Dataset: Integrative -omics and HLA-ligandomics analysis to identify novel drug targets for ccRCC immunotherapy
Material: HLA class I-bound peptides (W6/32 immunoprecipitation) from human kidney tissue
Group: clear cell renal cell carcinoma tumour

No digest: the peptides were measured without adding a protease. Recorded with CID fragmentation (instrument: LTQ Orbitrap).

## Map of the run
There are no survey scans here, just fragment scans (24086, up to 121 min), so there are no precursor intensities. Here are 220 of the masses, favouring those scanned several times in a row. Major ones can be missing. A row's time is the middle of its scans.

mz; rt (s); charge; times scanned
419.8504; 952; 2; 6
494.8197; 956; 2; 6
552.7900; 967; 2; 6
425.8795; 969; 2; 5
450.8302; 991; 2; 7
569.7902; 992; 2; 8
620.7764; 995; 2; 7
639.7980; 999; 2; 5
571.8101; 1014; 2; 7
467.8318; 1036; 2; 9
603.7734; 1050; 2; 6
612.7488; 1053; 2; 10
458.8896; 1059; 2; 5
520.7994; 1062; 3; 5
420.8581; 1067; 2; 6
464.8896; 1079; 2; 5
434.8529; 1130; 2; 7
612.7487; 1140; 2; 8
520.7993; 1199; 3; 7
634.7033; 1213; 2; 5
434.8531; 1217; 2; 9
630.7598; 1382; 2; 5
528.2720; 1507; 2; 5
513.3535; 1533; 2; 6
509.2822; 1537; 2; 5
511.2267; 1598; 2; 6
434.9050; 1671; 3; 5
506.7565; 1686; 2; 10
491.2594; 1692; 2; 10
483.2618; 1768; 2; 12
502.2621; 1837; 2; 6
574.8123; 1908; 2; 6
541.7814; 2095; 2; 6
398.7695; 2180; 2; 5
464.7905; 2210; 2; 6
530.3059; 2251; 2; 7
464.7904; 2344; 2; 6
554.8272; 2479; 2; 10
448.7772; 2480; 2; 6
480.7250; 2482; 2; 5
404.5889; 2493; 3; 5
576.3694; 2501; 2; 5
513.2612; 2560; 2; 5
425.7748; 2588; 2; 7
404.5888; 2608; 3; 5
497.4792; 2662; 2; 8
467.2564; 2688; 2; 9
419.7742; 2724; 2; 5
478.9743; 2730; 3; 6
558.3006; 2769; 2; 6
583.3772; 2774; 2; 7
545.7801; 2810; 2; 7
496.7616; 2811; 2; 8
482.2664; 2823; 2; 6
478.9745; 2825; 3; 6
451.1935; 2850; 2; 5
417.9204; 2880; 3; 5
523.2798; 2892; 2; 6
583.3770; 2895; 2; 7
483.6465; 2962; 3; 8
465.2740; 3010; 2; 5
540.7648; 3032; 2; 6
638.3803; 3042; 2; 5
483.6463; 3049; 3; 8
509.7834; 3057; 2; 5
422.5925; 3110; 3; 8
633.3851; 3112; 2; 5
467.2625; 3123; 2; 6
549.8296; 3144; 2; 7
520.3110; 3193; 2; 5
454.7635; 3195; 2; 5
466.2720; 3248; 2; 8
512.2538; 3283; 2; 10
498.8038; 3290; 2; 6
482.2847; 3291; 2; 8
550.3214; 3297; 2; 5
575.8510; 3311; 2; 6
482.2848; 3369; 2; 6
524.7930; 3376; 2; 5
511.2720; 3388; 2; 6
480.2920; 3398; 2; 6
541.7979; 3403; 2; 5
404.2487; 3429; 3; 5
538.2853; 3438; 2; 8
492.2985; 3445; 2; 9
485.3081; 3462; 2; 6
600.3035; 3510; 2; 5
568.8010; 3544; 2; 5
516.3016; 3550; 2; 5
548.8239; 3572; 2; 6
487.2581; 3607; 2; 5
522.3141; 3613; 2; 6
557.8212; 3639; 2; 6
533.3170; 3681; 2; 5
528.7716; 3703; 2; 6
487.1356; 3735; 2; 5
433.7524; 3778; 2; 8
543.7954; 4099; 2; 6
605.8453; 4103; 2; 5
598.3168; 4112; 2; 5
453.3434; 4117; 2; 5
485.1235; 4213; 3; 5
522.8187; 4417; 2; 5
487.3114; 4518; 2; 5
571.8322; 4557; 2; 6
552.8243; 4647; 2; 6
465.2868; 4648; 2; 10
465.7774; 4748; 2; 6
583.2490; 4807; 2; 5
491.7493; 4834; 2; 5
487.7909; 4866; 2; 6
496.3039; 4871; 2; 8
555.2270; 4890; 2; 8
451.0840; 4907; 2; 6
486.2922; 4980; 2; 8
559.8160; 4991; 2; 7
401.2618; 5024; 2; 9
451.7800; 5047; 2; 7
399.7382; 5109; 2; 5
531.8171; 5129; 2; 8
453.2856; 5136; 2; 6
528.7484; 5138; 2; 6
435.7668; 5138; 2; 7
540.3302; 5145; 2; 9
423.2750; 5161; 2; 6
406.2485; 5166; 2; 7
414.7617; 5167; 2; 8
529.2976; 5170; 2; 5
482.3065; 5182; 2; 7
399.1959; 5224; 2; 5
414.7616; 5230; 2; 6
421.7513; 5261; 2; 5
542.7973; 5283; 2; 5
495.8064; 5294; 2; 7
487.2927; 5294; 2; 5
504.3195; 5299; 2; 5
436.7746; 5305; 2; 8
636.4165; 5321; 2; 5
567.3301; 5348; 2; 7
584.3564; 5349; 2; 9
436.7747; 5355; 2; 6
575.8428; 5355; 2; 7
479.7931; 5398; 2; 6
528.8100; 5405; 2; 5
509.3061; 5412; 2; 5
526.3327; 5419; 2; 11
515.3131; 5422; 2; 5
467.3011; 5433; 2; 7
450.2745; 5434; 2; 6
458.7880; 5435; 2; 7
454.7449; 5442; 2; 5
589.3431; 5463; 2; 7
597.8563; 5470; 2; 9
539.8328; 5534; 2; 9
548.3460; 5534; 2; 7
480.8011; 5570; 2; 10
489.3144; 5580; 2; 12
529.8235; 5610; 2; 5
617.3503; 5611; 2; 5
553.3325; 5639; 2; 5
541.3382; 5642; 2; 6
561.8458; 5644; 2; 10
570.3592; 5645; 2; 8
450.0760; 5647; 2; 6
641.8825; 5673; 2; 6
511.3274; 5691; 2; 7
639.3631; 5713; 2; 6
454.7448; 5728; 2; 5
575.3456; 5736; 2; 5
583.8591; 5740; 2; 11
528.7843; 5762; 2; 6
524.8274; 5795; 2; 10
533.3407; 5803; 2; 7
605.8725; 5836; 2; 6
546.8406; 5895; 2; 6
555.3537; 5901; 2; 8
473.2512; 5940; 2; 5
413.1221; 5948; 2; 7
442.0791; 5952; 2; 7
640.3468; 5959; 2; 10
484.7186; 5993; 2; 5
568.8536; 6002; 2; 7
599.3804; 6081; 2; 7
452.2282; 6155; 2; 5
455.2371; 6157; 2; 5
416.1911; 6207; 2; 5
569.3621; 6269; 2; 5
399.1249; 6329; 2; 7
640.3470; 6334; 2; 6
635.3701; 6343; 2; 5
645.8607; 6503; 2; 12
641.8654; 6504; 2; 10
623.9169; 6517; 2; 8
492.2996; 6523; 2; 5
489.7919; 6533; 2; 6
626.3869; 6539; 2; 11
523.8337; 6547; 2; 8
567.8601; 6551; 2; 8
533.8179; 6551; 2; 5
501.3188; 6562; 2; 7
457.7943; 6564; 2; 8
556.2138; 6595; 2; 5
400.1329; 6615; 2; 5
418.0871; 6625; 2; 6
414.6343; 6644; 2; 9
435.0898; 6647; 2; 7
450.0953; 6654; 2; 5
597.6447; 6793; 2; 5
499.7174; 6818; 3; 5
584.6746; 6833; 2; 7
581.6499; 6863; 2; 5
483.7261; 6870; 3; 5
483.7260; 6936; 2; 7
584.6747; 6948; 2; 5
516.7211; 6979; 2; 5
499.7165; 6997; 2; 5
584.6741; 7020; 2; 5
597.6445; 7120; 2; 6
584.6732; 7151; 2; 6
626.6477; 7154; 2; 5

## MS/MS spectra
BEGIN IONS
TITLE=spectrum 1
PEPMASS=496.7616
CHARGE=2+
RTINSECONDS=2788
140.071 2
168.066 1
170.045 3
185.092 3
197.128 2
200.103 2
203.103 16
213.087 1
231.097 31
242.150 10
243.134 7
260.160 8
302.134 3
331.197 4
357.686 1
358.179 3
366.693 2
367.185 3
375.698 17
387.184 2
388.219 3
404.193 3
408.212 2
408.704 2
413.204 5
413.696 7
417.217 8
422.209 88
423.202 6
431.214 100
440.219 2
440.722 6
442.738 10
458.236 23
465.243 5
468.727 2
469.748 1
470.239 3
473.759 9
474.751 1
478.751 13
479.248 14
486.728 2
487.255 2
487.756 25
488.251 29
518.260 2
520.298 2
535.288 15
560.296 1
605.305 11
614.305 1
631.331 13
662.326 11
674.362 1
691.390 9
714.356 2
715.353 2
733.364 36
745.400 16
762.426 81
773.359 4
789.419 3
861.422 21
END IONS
Annotation:
  431.214 b8 2+
  422.209 b8-H2O 2+
  762.426 y7
  733.364 b7
  231.097 b2
  488.251 parent-NH3 2+
  487.756 parent-H2O 2+
  458.236 b4
  861.422 b8
  203.103 a2
  745.400 y7-NH3
  535.288 y5
  662.326 b6
  605.305 b5
  242.150 y2-H2O
  691.390 y6
  260.160 y2
  243.134 y2-NH3
  331.197 y3
  367.185 b7 2+
  302.134 b3
  358.179 b7-H2O 2+
  404.193 FGAQ internal
  388.219 y4
  200.103 AQ internal
  518.260 y5-NH3
  715.353 b7-H2O
  674.362 y6-NH3
  213.087 b2-H2O
First choice: TEARFGAQL
Reliability: 0.99

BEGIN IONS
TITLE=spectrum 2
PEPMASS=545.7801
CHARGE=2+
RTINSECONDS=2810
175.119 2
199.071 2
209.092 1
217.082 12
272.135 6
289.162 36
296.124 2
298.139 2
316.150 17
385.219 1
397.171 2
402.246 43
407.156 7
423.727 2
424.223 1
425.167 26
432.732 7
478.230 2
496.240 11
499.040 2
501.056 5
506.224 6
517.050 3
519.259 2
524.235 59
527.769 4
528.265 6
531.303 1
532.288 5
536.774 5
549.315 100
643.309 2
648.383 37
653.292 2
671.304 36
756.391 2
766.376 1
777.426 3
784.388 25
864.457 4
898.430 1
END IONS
Annotation:
  549.315 y4
  524.235 b5-H2O
  402.246 y3
  648.383 y5
  289.162 y2
  671.304 b6-H2O
  425.167 b4-H2O
  784.388 b7-H2O
  316.150 SEV internal
  217.082 SE internal
  432.732 y7 2+
  272.135 y2-NH3
  532.288 y4-NH3
  536.774 parent-H2O 2+
  864.457 y7
  777.426 y6
  199.071 SE-H2O internal
  296.124 b3-H2O
  175.119 y1
  423.727 y7-H2O 2+
  298.139 SEV-H2O internal
  424.223 y7-NH3 2+
  385.219 y3-NH3
  209.092 b2-H2O
  531.303 y4-H2O
  898.430 b8-H2O
First choice: EPSEVFINR
Reliability: 0.99

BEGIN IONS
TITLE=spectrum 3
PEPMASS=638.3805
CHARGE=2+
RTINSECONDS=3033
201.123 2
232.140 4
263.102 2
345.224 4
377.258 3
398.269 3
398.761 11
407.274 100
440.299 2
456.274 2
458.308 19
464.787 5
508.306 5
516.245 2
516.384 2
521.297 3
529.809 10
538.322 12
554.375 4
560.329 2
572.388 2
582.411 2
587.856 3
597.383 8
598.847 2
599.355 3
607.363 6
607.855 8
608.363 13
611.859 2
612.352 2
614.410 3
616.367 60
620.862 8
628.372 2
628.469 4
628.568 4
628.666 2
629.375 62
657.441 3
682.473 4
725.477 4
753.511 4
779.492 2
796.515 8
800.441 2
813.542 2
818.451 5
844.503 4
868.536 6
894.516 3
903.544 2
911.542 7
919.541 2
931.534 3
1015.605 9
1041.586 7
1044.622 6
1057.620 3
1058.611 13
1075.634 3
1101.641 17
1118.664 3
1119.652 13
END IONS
Annotation:
  407.274 y7 2+
  629.375 parent-H2O 2+
  458.308 y4
  1101.641 b10
  1058.611 y9-NH3
  538.322 y9 2+
  398.761 y7-NH3 2+
  529.809 y9-NH3 2+
  796.515 y7-NH3
  597.383 y5-NH3
  911.542 y8-NH3
  1044.622 b9
  818.451 b7
  464.787 y8 2+
  725.477 y6-NH3
  345.224 y3
  232.140 y2
  587.856 y10 2+
  931.534 b8
  614.410 y5
  1075.634 y9
  1057.620 y9-H2O
  813.542 y7
  800.441 b7-H2O
  201.123 b2
  456.274 y8-NH3 2+
  263.102 FD internal
  440.299 y4-H2O
  903.544 a8
  516.245 b5-H2O
First choice: TVFDAKRLIGR
Reliability: 0.99

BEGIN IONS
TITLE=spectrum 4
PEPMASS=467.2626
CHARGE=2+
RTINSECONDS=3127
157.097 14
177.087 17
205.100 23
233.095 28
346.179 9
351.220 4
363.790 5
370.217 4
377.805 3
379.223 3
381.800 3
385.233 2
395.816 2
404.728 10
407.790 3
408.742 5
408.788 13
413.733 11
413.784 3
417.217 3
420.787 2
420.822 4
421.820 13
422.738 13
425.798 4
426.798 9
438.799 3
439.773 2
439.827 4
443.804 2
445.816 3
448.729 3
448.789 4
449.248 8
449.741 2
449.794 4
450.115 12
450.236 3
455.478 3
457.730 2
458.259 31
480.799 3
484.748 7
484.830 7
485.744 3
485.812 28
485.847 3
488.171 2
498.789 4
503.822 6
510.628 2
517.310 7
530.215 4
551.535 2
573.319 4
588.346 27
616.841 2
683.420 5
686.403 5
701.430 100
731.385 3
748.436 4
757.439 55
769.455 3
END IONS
Annotation:
  701.430 y7
  757.439 b7
  458.259 parent-H2O 2+
  233.095 b2
  588.346 y6
  205.100 a2
  177.087 y2
  422.738 b8 2+
  413.733 b8-H2O 2+
  346.179 b3
  517.310 y5
  686.403 b6
  683.420 y7-H2O
  573.319 b5
  351.220 y7 2+
  370.217 b7-H2O 2+
  379.223 b7 2+
  417.217 b4
First choice: TMLARLASA
Reliability: 0.99

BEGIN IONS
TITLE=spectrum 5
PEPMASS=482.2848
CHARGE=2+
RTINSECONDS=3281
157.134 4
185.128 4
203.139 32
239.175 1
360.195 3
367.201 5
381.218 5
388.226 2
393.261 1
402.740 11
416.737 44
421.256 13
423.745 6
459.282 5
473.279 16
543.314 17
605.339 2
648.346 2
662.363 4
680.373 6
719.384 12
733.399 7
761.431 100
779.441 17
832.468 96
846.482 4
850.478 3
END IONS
Annotation:
  761.431 b8
  832.468 b9
  416.737 b9 2+
  203.139 y2
  779.441 y8
  543.314 y6
  473.279 parent-H2O 2+
  421.256 b4
  680.373 y7
  381.218 b8 2+
  185.128 b2
  662.363 b7
  157.134 a2
  850.478 y9
  605.339 b6
  393.261 a4
First choice: LAVHPSGVAL
Reliability: 0.99

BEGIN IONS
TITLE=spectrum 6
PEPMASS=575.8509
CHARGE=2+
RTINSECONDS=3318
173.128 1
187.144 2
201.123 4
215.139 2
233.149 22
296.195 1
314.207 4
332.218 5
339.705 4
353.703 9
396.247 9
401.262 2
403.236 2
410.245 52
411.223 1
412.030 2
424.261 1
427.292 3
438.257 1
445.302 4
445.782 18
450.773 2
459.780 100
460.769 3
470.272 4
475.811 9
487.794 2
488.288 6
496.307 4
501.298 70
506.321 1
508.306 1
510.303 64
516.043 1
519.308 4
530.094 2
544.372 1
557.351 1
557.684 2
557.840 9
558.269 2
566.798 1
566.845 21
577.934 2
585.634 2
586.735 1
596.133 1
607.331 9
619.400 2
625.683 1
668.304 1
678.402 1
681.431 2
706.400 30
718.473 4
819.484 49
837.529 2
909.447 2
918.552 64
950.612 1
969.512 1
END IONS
Annotation:
  459.780 b8 2+
  501.298 b9-H2O 2+
  918.552 b8
  510.303 b9 2+
  410.245 b7 2+
  819.484 b7
  706.400 b6
  233.149 y2
  566.845 parent-H2O 2+
  353.703 b6 2+
  475.811 y8 2+
  607.331 b5
  332.218 y3
  314.207 y3-H2O
  201.123 VT internal
  445.302 y4
  470.272 b4
  427.292 y4-H2O
  681.431 y6
  215.139 y2-H2O
  837.529 y7
  450.773 b8-H2O 2+
  950.612 y8
  506.321 IRHV internal
  173.128 VT-CO internal
  678.402 a6
  544.372 y5
First choice: AEIRHVLVTL
Reliability: 0.99

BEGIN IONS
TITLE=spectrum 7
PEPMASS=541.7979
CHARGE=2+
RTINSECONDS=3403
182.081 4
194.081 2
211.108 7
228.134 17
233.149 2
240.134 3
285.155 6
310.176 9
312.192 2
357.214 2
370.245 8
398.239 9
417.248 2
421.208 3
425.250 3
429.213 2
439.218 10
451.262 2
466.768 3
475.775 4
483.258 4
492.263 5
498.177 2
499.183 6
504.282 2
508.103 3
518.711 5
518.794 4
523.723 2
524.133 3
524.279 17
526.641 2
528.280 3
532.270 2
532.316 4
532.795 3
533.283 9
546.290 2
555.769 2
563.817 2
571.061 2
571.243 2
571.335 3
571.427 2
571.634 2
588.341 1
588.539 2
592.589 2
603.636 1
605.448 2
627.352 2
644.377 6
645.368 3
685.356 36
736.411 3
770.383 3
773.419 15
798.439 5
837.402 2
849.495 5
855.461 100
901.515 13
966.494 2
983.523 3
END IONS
Annotation:
  855.461 y7
  685.356 y5
  228.134 b2
  773.419 b7
  901.515 b8
  439.218 y3
  533.283 parent-NH3 2+
  310.176 y2
  398.239 b4
  370.245 a4
  211.108 b2-NH3
  285.155 b3
  644.377 b6
  492.263 y8 2+
  798.439 y6
  483.258 y8-H2O 2+
  182.081 y1
  532.795 parent-H2O 2+
  528.280 b5-NH3
  983.523 y8
  421.208 y3-H2O
  966.494 y8-NH3
  417.248 GIFV internal
  504.282 FVEK internal
  451.262 b8 2+
  627.352 b6-NH3
  357.214 VEK internal
First choice: VQGIFVEKY
Reliability: 0.99

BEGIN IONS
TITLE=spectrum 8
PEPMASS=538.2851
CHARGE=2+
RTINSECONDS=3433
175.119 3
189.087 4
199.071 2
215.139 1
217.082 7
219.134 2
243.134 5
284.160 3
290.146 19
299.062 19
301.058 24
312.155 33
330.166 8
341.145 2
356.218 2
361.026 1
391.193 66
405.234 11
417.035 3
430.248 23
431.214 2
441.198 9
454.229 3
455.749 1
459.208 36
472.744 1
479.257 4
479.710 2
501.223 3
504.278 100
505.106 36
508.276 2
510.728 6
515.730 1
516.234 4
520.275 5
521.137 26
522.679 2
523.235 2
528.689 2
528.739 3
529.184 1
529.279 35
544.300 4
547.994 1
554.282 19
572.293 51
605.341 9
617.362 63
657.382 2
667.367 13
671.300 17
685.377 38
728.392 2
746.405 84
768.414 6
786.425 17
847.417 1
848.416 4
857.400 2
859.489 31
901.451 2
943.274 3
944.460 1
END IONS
Annotation:
  504.278 y4
  746.405 y6
  391.193 y3
  617.362 y5
  572.293 b5
  685.377 b6
  459.208 b4
  529.279 parent-H2O 2+
  312.155 b3-H2O
  859.489 y7
  430.248 y7 2+
  290.146 y2
  554.282 b5-H2O
  786.425 b7
  667.367 b6-H2O
  441.198 b4-H2O
  330.166 b3
  217.082 b2
  768.414 b7-H2O
  243.134 IE internal
  189.087 a2
  544.300 a5
  175.119 y1
  728.392 y6-H2O
  901.451 b8
  431.214 a4
  657.382 a6
  199.071 b2-H2O
  356.218 IEI internal
  215.139 TI internal
First choice: DTIEIITDR
Reliability: 0.99

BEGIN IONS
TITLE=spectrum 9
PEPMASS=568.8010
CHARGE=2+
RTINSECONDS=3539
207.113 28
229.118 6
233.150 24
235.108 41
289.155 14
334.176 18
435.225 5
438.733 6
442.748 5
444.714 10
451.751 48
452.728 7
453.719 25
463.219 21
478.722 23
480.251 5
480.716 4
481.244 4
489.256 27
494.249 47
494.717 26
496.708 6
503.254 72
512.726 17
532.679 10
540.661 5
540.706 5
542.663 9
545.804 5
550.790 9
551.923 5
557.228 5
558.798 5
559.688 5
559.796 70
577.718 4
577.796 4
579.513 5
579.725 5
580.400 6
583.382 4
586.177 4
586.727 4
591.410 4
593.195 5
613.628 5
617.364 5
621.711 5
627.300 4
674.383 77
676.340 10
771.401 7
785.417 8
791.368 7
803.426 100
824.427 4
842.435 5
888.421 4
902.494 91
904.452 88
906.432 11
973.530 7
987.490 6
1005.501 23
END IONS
Annotation:
  803.426 y7
  902.494 y8
  904.452 b8
  674.383 y6
  503.254 b9 2+
  559.796 parent-H2O 2+
  451.751 y8 2+
  494.249 b9-H2O 2+
  235.108 b2
  207.113 a2
  233.150 y2
  1005.501 b9
  463.219 b4
  334.176 b3
  676.340 b6
  785.417 y7-H2O
  791.368 b7
  973.530 y9
  452.728 b8 2+
  229.118 VE internal
  987.490 b9-H2O
  617.364 y5
  442.748 y8-H2O 2+
  435.225 a4
First choice: YAVEGRDLTL
Reliability: 0.99

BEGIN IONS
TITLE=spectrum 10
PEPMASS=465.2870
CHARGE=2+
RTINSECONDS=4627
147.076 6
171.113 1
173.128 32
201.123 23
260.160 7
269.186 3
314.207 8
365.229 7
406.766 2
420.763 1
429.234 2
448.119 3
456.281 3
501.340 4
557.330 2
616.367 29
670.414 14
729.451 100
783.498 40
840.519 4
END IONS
Annotation:
  729.451 y7
  783.498 b7
  173.128 a2
  616.367 y6
  201.123 b2
  670.414 b6
  314.207 b3
  260.160 y3
  365.229 y7 2+
  147.076 y2
  840.519 b8
  501.340 y5
  456.281 parent-H2O 2+
  429.234 b4
  557.330 b5
  420.763 b8 2+
  171.113 IG internal
First choice: SLLDKIIGA
Reliability: 0.99

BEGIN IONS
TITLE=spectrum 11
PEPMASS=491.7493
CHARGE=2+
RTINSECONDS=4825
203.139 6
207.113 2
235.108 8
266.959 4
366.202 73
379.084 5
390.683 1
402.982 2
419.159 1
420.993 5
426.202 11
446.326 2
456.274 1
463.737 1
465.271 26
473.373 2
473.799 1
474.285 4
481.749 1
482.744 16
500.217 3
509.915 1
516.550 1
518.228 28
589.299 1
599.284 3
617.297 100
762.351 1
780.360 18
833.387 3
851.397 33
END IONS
Annotation:
  617.297 b6
  366.202 y3
  851.397 b8
  518.228 b5
  465.271 y4
  780.360 b7
  482.744 parent-H2O 2+
  235.108 YA internal
  203.139 y2
  599.284 b6-H2O
  833.387 b8-H2O
  500.217 b5-H2O
  207.113 YA-CO internal
  762.351 b7-H2O
  589.299 a6
  419.159 b4
First choice: TAMDVVYAL
Reliability: 0.99

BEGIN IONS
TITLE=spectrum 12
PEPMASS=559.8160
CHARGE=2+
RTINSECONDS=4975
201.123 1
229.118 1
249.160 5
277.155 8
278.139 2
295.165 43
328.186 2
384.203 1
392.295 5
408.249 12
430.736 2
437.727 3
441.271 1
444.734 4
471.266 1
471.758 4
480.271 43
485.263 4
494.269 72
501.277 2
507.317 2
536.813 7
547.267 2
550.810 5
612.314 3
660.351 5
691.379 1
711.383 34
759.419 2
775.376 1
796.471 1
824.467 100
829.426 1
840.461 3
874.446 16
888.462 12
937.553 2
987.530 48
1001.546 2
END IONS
Annotation:
  824.467 b7
  494.269 b8 2+
  987.530 b8
  295.165 y2
  711.383 b6
  408.249 y3
  277.155 y2-H2O
  550.810 parent-H2O 2+
  485.263 b8-H2O 2+
  612.314 b5
  328.186 DLV internal
  507.317 y4
  384.203 b3
  441.271 DLVL internal
  796.471 a7
  229.118 DL internal
  201.123 DL-CO internal
First choice: FVHDLVLYL
Reliability: 0.99

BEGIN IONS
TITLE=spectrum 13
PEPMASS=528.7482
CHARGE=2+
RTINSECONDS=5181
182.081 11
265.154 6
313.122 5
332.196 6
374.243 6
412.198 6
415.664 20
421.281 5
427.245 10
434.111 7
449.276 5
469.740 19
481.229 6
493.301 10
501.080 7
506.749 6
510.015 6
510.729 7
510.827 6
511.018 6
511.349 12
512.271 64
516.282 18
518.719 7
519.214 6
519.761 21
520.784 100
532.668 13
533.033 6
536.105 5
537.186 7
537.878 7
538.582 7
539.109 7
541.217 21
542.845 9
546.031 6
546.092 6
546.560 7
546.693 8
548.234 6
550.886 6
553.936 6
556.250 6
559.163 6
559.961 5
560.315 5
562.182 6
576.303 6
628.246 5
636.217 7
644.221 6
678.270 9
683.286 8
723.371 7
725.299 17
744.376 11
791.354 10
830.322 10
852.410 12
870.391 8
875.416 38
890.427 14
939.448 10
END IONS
Annotation:
  875.416 b8
  541.217 y4
  516.282 b5
  725.299 y6
  182.081 y1
  744.376 b7
  332.196 b3
  628.246 y5
  313.122 y2
First choice: AIFPSPMMY
Reliability: 0.99

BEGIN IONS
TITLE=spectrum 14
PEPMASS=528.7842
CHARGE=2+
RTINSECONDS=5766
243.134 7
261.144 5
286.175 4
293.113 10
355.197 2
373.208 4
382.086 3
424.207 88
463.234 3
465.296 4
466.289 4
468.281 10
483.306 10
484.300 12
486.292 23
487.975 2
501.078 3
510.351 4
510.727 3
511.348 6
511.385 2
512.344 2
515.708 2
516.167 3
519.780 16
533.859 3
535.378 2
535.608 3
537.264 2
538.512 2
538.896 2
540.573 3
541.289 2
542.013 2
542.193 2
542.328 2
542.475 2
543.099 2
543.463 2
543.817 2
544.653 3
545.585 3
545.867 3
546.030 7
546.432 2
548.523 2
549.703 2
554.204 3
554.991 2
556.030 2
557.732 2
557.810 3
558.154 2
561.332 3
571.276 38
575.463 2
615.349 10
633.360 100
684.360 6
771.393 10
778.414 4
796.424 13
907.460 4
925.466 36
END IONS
Annotation:
  633.360 b6
  424.207 y3
  571.276 y4
  925.466 b8
  486.292 b5
  519.780 parent-H2O 2+
  796.424 b7
  615.349 b6-H2O
  771.393 y6
  293.113 YE internal
  468.281 b5-H2O
  243.134 y2-H2O
  684.360 y5
  261.144 y2
  907.460 b8-H2O
  373.208 b4
  778.414 b7-H2O
  286.175 b3
  355.197 b4-H2O
First choice: TAISLFYEL
Reliability: 0.99

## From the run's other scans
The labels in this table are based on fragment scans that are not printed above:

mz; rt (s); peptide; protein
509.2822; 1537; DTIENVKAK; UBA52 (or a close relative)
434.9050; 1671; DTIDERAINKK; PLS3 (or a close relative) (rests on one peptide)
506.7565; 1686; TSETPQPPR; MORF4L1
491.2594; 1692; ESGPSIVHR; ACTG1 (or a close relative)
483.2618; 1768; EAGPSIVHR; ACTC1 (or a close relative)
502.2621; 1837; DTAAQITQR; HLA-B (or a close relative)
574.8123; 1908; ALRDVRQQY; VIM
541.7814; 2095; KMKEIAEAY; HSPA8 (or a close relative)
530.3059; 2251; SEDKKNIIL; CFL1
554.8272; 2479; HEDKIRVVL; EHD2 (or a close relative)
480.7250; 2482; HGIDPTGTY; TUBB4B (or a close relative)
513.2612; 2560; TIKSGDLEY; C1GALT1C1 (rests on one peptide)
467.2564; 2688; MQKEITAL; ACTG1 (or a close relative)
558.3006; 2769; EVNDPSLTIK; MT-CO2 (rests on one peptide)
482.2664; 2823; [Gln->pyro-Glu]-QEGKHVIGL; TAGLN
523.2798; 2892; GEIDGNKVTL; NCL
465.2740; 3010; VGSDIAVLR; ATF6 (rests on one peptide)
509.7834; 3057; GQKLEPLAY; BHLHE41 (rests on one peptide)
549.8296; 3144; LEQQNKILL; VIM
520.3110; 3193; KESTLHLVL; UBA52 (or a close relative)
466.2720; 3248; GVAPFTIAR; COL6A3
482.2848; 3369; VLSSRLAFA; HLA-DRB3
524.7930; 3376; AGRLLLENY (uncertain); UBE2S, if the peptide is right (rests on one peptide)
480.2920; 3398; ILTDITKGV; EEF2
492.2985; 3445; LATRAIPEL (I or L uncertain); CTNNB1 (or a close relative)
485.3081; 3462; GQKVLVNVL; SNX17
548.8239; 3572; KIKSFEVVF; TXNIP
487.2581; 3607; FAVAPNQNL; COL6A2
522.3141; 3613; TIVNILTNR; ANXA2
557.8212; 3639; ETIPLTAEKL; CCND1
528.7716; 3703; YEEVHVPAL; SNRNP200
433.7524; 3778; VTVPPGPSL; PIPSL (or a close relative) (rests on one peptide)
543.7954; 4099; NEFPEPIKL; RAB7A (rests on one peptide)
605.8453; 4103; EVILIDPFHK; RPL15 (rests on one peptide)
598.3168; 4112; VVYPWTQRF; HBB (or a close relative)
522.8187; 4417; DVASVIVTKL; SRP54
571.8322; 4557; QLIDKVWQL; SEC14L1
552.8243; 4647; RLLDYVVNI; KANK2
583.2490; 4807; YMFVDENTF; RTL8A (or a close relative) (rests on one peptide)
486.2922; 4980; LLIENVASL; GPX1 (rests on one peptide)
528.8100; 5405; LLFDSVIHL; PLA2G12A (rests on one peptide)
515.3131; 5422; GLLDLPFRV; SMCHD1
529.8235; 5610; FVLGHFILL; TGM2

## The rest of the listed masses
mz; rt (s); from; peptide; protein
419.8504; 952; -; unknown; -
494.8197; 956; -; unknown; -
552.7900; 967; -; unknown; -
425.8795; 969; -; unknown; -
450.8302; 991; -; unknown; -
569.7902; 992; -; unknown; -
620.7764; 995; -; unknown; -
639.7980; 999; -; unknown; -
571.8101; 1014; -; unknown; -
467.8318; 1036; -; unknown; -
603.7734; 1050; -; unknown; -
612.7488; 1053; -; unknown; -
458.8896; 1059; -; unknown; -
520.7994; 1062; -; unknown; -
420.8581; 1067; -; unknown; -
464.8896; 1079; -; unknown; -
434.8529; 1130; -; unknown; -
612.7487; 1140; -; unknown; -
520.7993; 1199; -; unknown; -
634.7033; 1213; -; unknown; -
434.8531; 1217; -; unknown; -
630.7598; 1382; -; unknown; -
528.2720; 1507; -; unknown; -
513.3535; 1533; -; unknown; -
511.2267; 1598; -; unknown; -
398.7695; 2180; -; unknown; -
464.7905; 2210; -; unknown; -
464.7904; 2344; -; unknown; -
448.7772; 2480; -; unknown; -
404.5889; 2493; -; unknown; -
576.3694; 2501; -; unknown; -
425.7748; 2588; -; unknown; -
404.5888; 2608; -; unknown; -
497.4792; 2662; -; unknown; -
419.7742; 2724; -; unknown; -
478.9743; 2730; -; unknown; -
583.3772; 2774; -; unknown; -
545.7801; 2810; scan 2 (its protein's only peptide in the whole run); EPSEVFINR; PSPC1 (rests on one peptide)
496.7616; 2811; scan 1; TEARFGAQL; KRT19 (or a close relative)
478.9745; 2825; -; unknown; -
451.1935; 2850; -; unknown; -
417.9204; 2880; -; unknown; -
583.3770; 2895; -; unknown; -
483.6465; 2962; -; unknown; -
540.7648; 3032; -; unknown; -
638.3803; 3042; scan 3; TVFDAKRLIGR; HSPA8 (or a close relative)
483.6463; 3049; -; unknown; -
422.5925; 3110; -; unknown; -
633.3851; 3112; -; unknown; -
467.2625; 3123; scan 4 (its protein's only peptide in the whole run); TMLARLASA; CSPG4 (rests on one peptide)
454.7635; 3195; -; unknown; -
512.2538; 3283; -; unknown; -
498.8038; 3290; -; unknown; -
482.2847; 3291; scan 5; LAVHPSGVAL; ISG15
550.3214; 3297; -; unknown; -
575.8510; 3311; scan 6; AEIRHVLVTL; MYL6
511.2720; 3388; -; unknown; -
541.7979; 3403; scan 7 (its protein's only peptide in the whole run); VQGIFVEKY; RAP1A (or a close relative) (rests on one peptide)
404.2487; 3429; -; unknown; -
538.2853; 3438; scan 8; DTIEIITDR; HNRNPA2B1
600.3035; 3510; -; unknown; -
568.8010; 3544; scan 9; YAVEGRDLTL; SSR2
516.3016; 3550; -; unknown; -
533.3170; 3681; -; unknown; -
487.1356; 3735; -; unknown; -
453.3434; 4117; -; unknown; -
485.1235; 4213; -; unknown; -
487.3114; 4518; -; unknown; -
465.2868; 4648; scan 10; SLLDKIIGA; CAVIN1
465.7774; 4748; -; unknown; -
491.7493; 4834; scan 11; TAMDVVYAL; H4C1
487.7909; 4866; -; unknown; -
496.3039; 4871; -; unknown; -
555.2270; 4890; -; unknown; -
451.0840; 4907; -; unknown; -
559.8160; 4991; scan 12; FVHDLVLYL; CLTC (or a close relative)
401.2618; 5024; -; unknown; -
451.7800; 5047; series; probably an ethoxylated polymer, in a series 44.026 Da apart in neutral mass; -
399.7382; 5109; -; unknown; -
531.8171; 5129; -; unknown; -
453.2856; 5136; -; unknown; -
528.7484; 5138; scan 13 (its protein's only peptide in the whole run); AIFPSPMMY; PAPSS1 (rests on one peptide)
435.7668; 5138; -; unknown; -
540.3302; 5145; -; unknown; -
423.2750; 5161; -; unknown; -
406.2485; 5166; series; probably an ethoxylated polymer, in a series 44.026 Da apart in neutral mass; -
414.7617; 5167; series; probably an ethoxylated polymer, in a series 44.026 Da apart in neutral mass; -
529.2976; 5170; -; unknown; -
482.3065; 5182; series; probably an ethoxylated polymer, in a series 44.026 Da apart in neutral mass; -
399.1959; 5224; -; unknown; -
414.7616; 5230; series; probably an ethoxylated polymer, in a series 44.026 Da apart in neutral mass; -
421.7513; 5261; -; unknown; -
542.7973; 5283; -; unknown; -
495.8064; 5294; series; probably an ethoxylated polymer, in a series 44.026 Da apart in neutral mass; -
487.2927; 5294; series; probably an ethoxylated polymer, in a series 44.026 Da apart in neutral mass; -
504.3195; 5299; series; probably an ethoxylated polymer, in a series 44.026 Da apart in neutral mass; -
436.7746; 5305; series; probably an ethoxylated polymer, in a series 44.026 Da apart in neutral mass; -
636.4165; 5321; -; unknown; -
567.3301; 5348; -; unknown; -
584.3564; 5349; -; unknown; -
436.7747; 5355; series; probably an ethoxylated polymer, in a series 44.026 Da apart in neutral mass; -
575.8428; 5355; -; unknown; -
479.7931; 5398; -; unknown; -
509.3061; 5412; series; probably an ethoxylated polymer, in a series 44.026 Da apart in neutral mass; -
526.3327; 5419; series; probably an ethoxylated polymer, in a series 44.026 Da apart in neutral mass; -
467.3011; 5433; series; probably an ethoxylated polymer, in a series 44.026 Da apart in neutral mass; -
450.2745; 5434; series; probably an ethoxylated polymer, in a series 44.026 Da apart in neutral mass; -
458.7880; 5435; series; probably an ethoxylated polymer, in a series 44.026 Da apart in neutral mass; -
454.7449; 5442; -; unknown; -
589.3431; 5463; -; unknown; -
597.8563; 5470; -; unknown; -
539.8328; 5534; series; probably an ethoxylated polymer, in a series 44.026 Da apart in neutral mass; -
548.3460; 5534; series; probably an ethoxylated polymer, in a series 44.026 Da apart in neutral mass; -
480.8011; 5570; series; probably an ethoxylated polymer, in a series 44.026 Da apart in neutral mass; -
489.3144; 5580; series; probably an ethoxylated polymer, in a series 44.026 Da apart in neutral mass; -
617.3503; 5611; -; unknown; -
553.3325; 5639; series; probably an ethoxylated polymer, in a series 44.026 Da apart in neutral mass; -
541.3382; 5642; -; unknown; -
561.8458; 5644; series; probably an ethoxylated polymer, in a series 44.026 Da apart in neutral mass; -
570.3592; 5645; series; probably an ethoxylated polymer, in a series 44.026 Da apart in neutral mass; -
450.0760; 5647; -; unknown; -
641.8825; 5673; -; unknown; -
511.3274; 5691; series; probably an ethoxylated polymer, in a series 44.026 Da apart in neutral mass; -
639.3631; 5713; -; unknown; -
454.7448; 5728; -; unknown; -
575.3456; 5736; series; probably an ethoxylated polymer, in a series 44.026 Da apart in neutral mass; -
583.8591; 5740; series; probably an ethoxylated polymer, in a series 44.026 Da apart in neutral mass; -
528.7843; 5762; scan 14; TAISLFYEL; EEF2
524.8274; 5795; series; probably an ethoxylated polymer, in a series 44.026 Da apart in neutral mass; -
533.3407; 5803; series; probably an ethoxylated polymer, in a series 44.026 Da apart in neutral mass; -
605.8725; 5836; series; probably an ethoxylated polymer, in a series 44.026 Da apart in neutral mass; -
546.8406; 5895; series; probably an ethoxylated polymer, in a series 44.026 Da apart in neutral mass; -
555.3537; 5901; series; probably an ethoxylated polymer, in a series 44.026 Da apart in neutral mass; -
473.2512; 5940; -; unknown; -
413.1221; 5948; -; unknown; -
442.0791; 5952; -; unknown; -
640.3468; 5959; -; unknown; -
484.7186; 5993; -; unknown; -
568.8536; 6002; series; probably an ethoxylated polymer, in a series 44.026 Da apart in neutral mass; -
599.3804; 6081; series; probably an ethoxylated polymer, in a series 44.026 Da apart in neutral mass; -
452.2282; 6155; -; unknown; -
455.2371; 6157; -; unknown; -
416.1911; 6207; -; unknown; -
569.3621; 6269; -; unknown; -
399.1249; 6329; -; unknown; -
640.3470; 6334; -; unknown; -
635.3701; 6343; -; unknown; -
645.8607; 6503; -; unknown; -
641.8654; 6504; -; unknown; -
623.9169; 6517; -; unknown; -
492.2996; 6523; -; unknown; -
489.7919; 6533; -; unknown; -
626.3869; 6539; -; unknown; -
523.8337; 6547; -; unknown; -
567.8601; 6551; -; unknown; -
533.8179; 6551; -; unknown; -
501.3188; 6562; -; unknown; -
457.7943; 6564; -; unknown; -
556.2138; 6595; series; probably an ethoxylated polymer, in a series 44.026 Da apart in neutral mass; -
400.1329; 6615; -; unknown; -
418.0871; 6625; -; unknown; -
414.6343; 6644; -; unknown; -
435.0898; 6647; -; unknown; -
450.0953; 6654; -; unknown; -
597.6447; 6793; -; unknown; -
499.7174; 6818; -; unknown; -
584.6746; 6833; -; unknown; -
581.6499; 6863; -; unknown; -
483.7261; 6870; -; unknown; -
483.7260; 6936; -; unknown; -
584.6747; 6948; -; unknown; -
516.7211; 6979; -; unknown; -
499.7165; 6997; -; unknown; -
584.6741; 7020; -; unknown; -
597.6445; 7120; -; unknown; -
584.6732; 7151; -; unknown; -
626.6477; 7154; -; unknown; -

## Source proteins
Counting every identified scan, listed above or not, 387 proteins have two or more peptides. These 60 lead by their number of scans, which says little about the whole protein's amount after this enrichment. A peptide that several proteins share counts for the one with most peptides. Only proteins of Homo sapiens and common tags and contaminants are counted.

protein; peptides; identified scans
Vimentin (VIM, P08670); 20; 54
Actin, cytoplasmic 2 (ACTG1, P63261) (or a close relative); 12; 35
HLA class I histocompatibility antigen, B alpha chain (HLA-B, P01889); 8; 24
EH domain-containing protein 2 (EHD2, Q9NZN4); 7; 23
Filamin-A (FLNA, P21333); 14; 22
Clathrin heavy chain 1 (CLTC, Q00610); 9; 20
Mortality factor 4-like protein 1 (MORF4L1, Q9UBU8); 6; 20
Heat shock protein HSP 90-beta (HSP90AB1, P08238) (or a close relative); 15; 19
Talin-1 (TLN1, Q9Y490); 9; 19
Actin, alpha cardiac muscle 1 (ACTC1, P68032) (or a close relative); 4; 19
Collagen alpha-3(VI) chain (COL6A3, P12111); 8; 18
Basement membrane-specific heparan sulfate proteoglycan core protein (HSPG2, P98160); 10; 17
Collagen alpha-2(VI) chain (COL6A2, P12110); 8; 17
Heat shock cognate 71 kDa protein (HSPA8, P11142); 7; 17
Catenin beta-1 (CTNNB1, P35222); 9; 16
U5 small nuclear ribonucleoprotein 200 kDa helicase (SNRNP200, O75643); 8; 16
Transgelin (TAGLN, Q01995); 6; 16
Fructose-bisphosphate aldolase A (ALDOA, P04075); 8; 15
Thioredoxin-interacting protein (TXNIP, Q9H3M7); 7; 15
Neuroblast differentiation-associated protein AHNAK (AHNAK, Q09666); 9; 14
Myosin-9 (MYH9, P35579); 7; 14
Heterogeneous nuclear ribonucleoproteins A2/B1 (HNRNPA2B1, P22626); 4; 14
SEC14-like protein 1 (SEC14L1, Q92503); 4; 14
Myosin light polypeptide 6 (MYL6, P60660); 5; 13
Ubiquitin-ribosomal protein eL40 fusion protein (UBA52, P62987) (or a close relative); 4; 13
Catenin alpha-1 (CTNNA1, P35221); 8; 12
Eukaryotic translation initiation factor 4 gamma 1 (EIF4G1, Q04637); 6; 12
Alpha-actinin-1 (ACTN1, P12814); 5; 12
Perilipin-2 (PLIN2, Q99541); 3; 12
Plectin (PLEC, Q15149); 9; 11
Cytoplasmic dynein 1 heavy chain 1 (DYNC1H1, Q14204); 9; 11
Spectrin beta chain, non-erythrocytic 1 (SPTBN1, Q01082); 7; 11
Endothelial PAS domain-containing protein 1 (EPAS1, Q99814); 7; 11
Regulator of G-protein signaling 5 (RGS5, O15539); 6; 11
Nesprin-2 (SYNE2, Q8WXH0); 4; 11
Elongation factor 2 (EEF2, P13639); 4; 11
Nucleolin (NCL, P19338); 3; 11
Transforming protein RhoA (RHOA, P61586); 2; 11
Caveolae-associated protein 1 (CAVIN1, Q6NZI2); 2; 11
Vigilin (HDLBP, Q00341); 7; 10
Signal transducer and activator of transcription 3 (STAT3, P40763); 5; 10
Cofilin-1 (CFL1, P23528); 3; 10
DNA damage-binding protein 1 (DDB1, Q16531); 7; 9
Prelamin-A/C (LMNA, P02545); 6; 9
Complement C4-A (C4A, P0C0L4) (or a close relative); 4; 9
KN motif and ankyrin repeat domain-containing protein 2 (KANK2, Q63ZY3); 4; 9
Apolipoprotein L1 (APOL1, O14791); 4; 9
Microtubule-associated protein 4 (MAP4, P27816); 4; 9
Chloride intracellular channel protein 4 (CLIC4, Q9Y696); 3; 9
Keratin, type I cytoskeletal 19 (KRT19, P08727); 3; 9
Pre-mRNA-processing-splicing factor 8 (PRPF8, Q6P2Q9); 7; 8
Microtubule-actin cross-linking factor 1, isoforms 1/2/3/4/5 (MACF1, Q9UPN3); 6; 8
Eukaryotic translation initiation factor 3 subunit C-like protein (EIF3CL, B5ME19) (or a close relative); 5; 8
WD repeat-containing protein 1 (WDR1, O75083); 5; 8
Filamin-B (FLNB, O75369); 5; 8
Induced myeloid leukemia cell differentiation protein Mcl-1 (MCL1, Q07820); 5; 8
mRNA decay activator protein ZFP36L1 (ZFP36L1, Q07352); 5; 8
Spectrin alpha chain, non-erythrocytic 1 (SPTAN1, Q13813); 5; 8
Tubulin beta-4B chain (TUBB4B, P68371) (or a close relative); 4; 8
Histone H4 (H4C1, P62805); 4; 8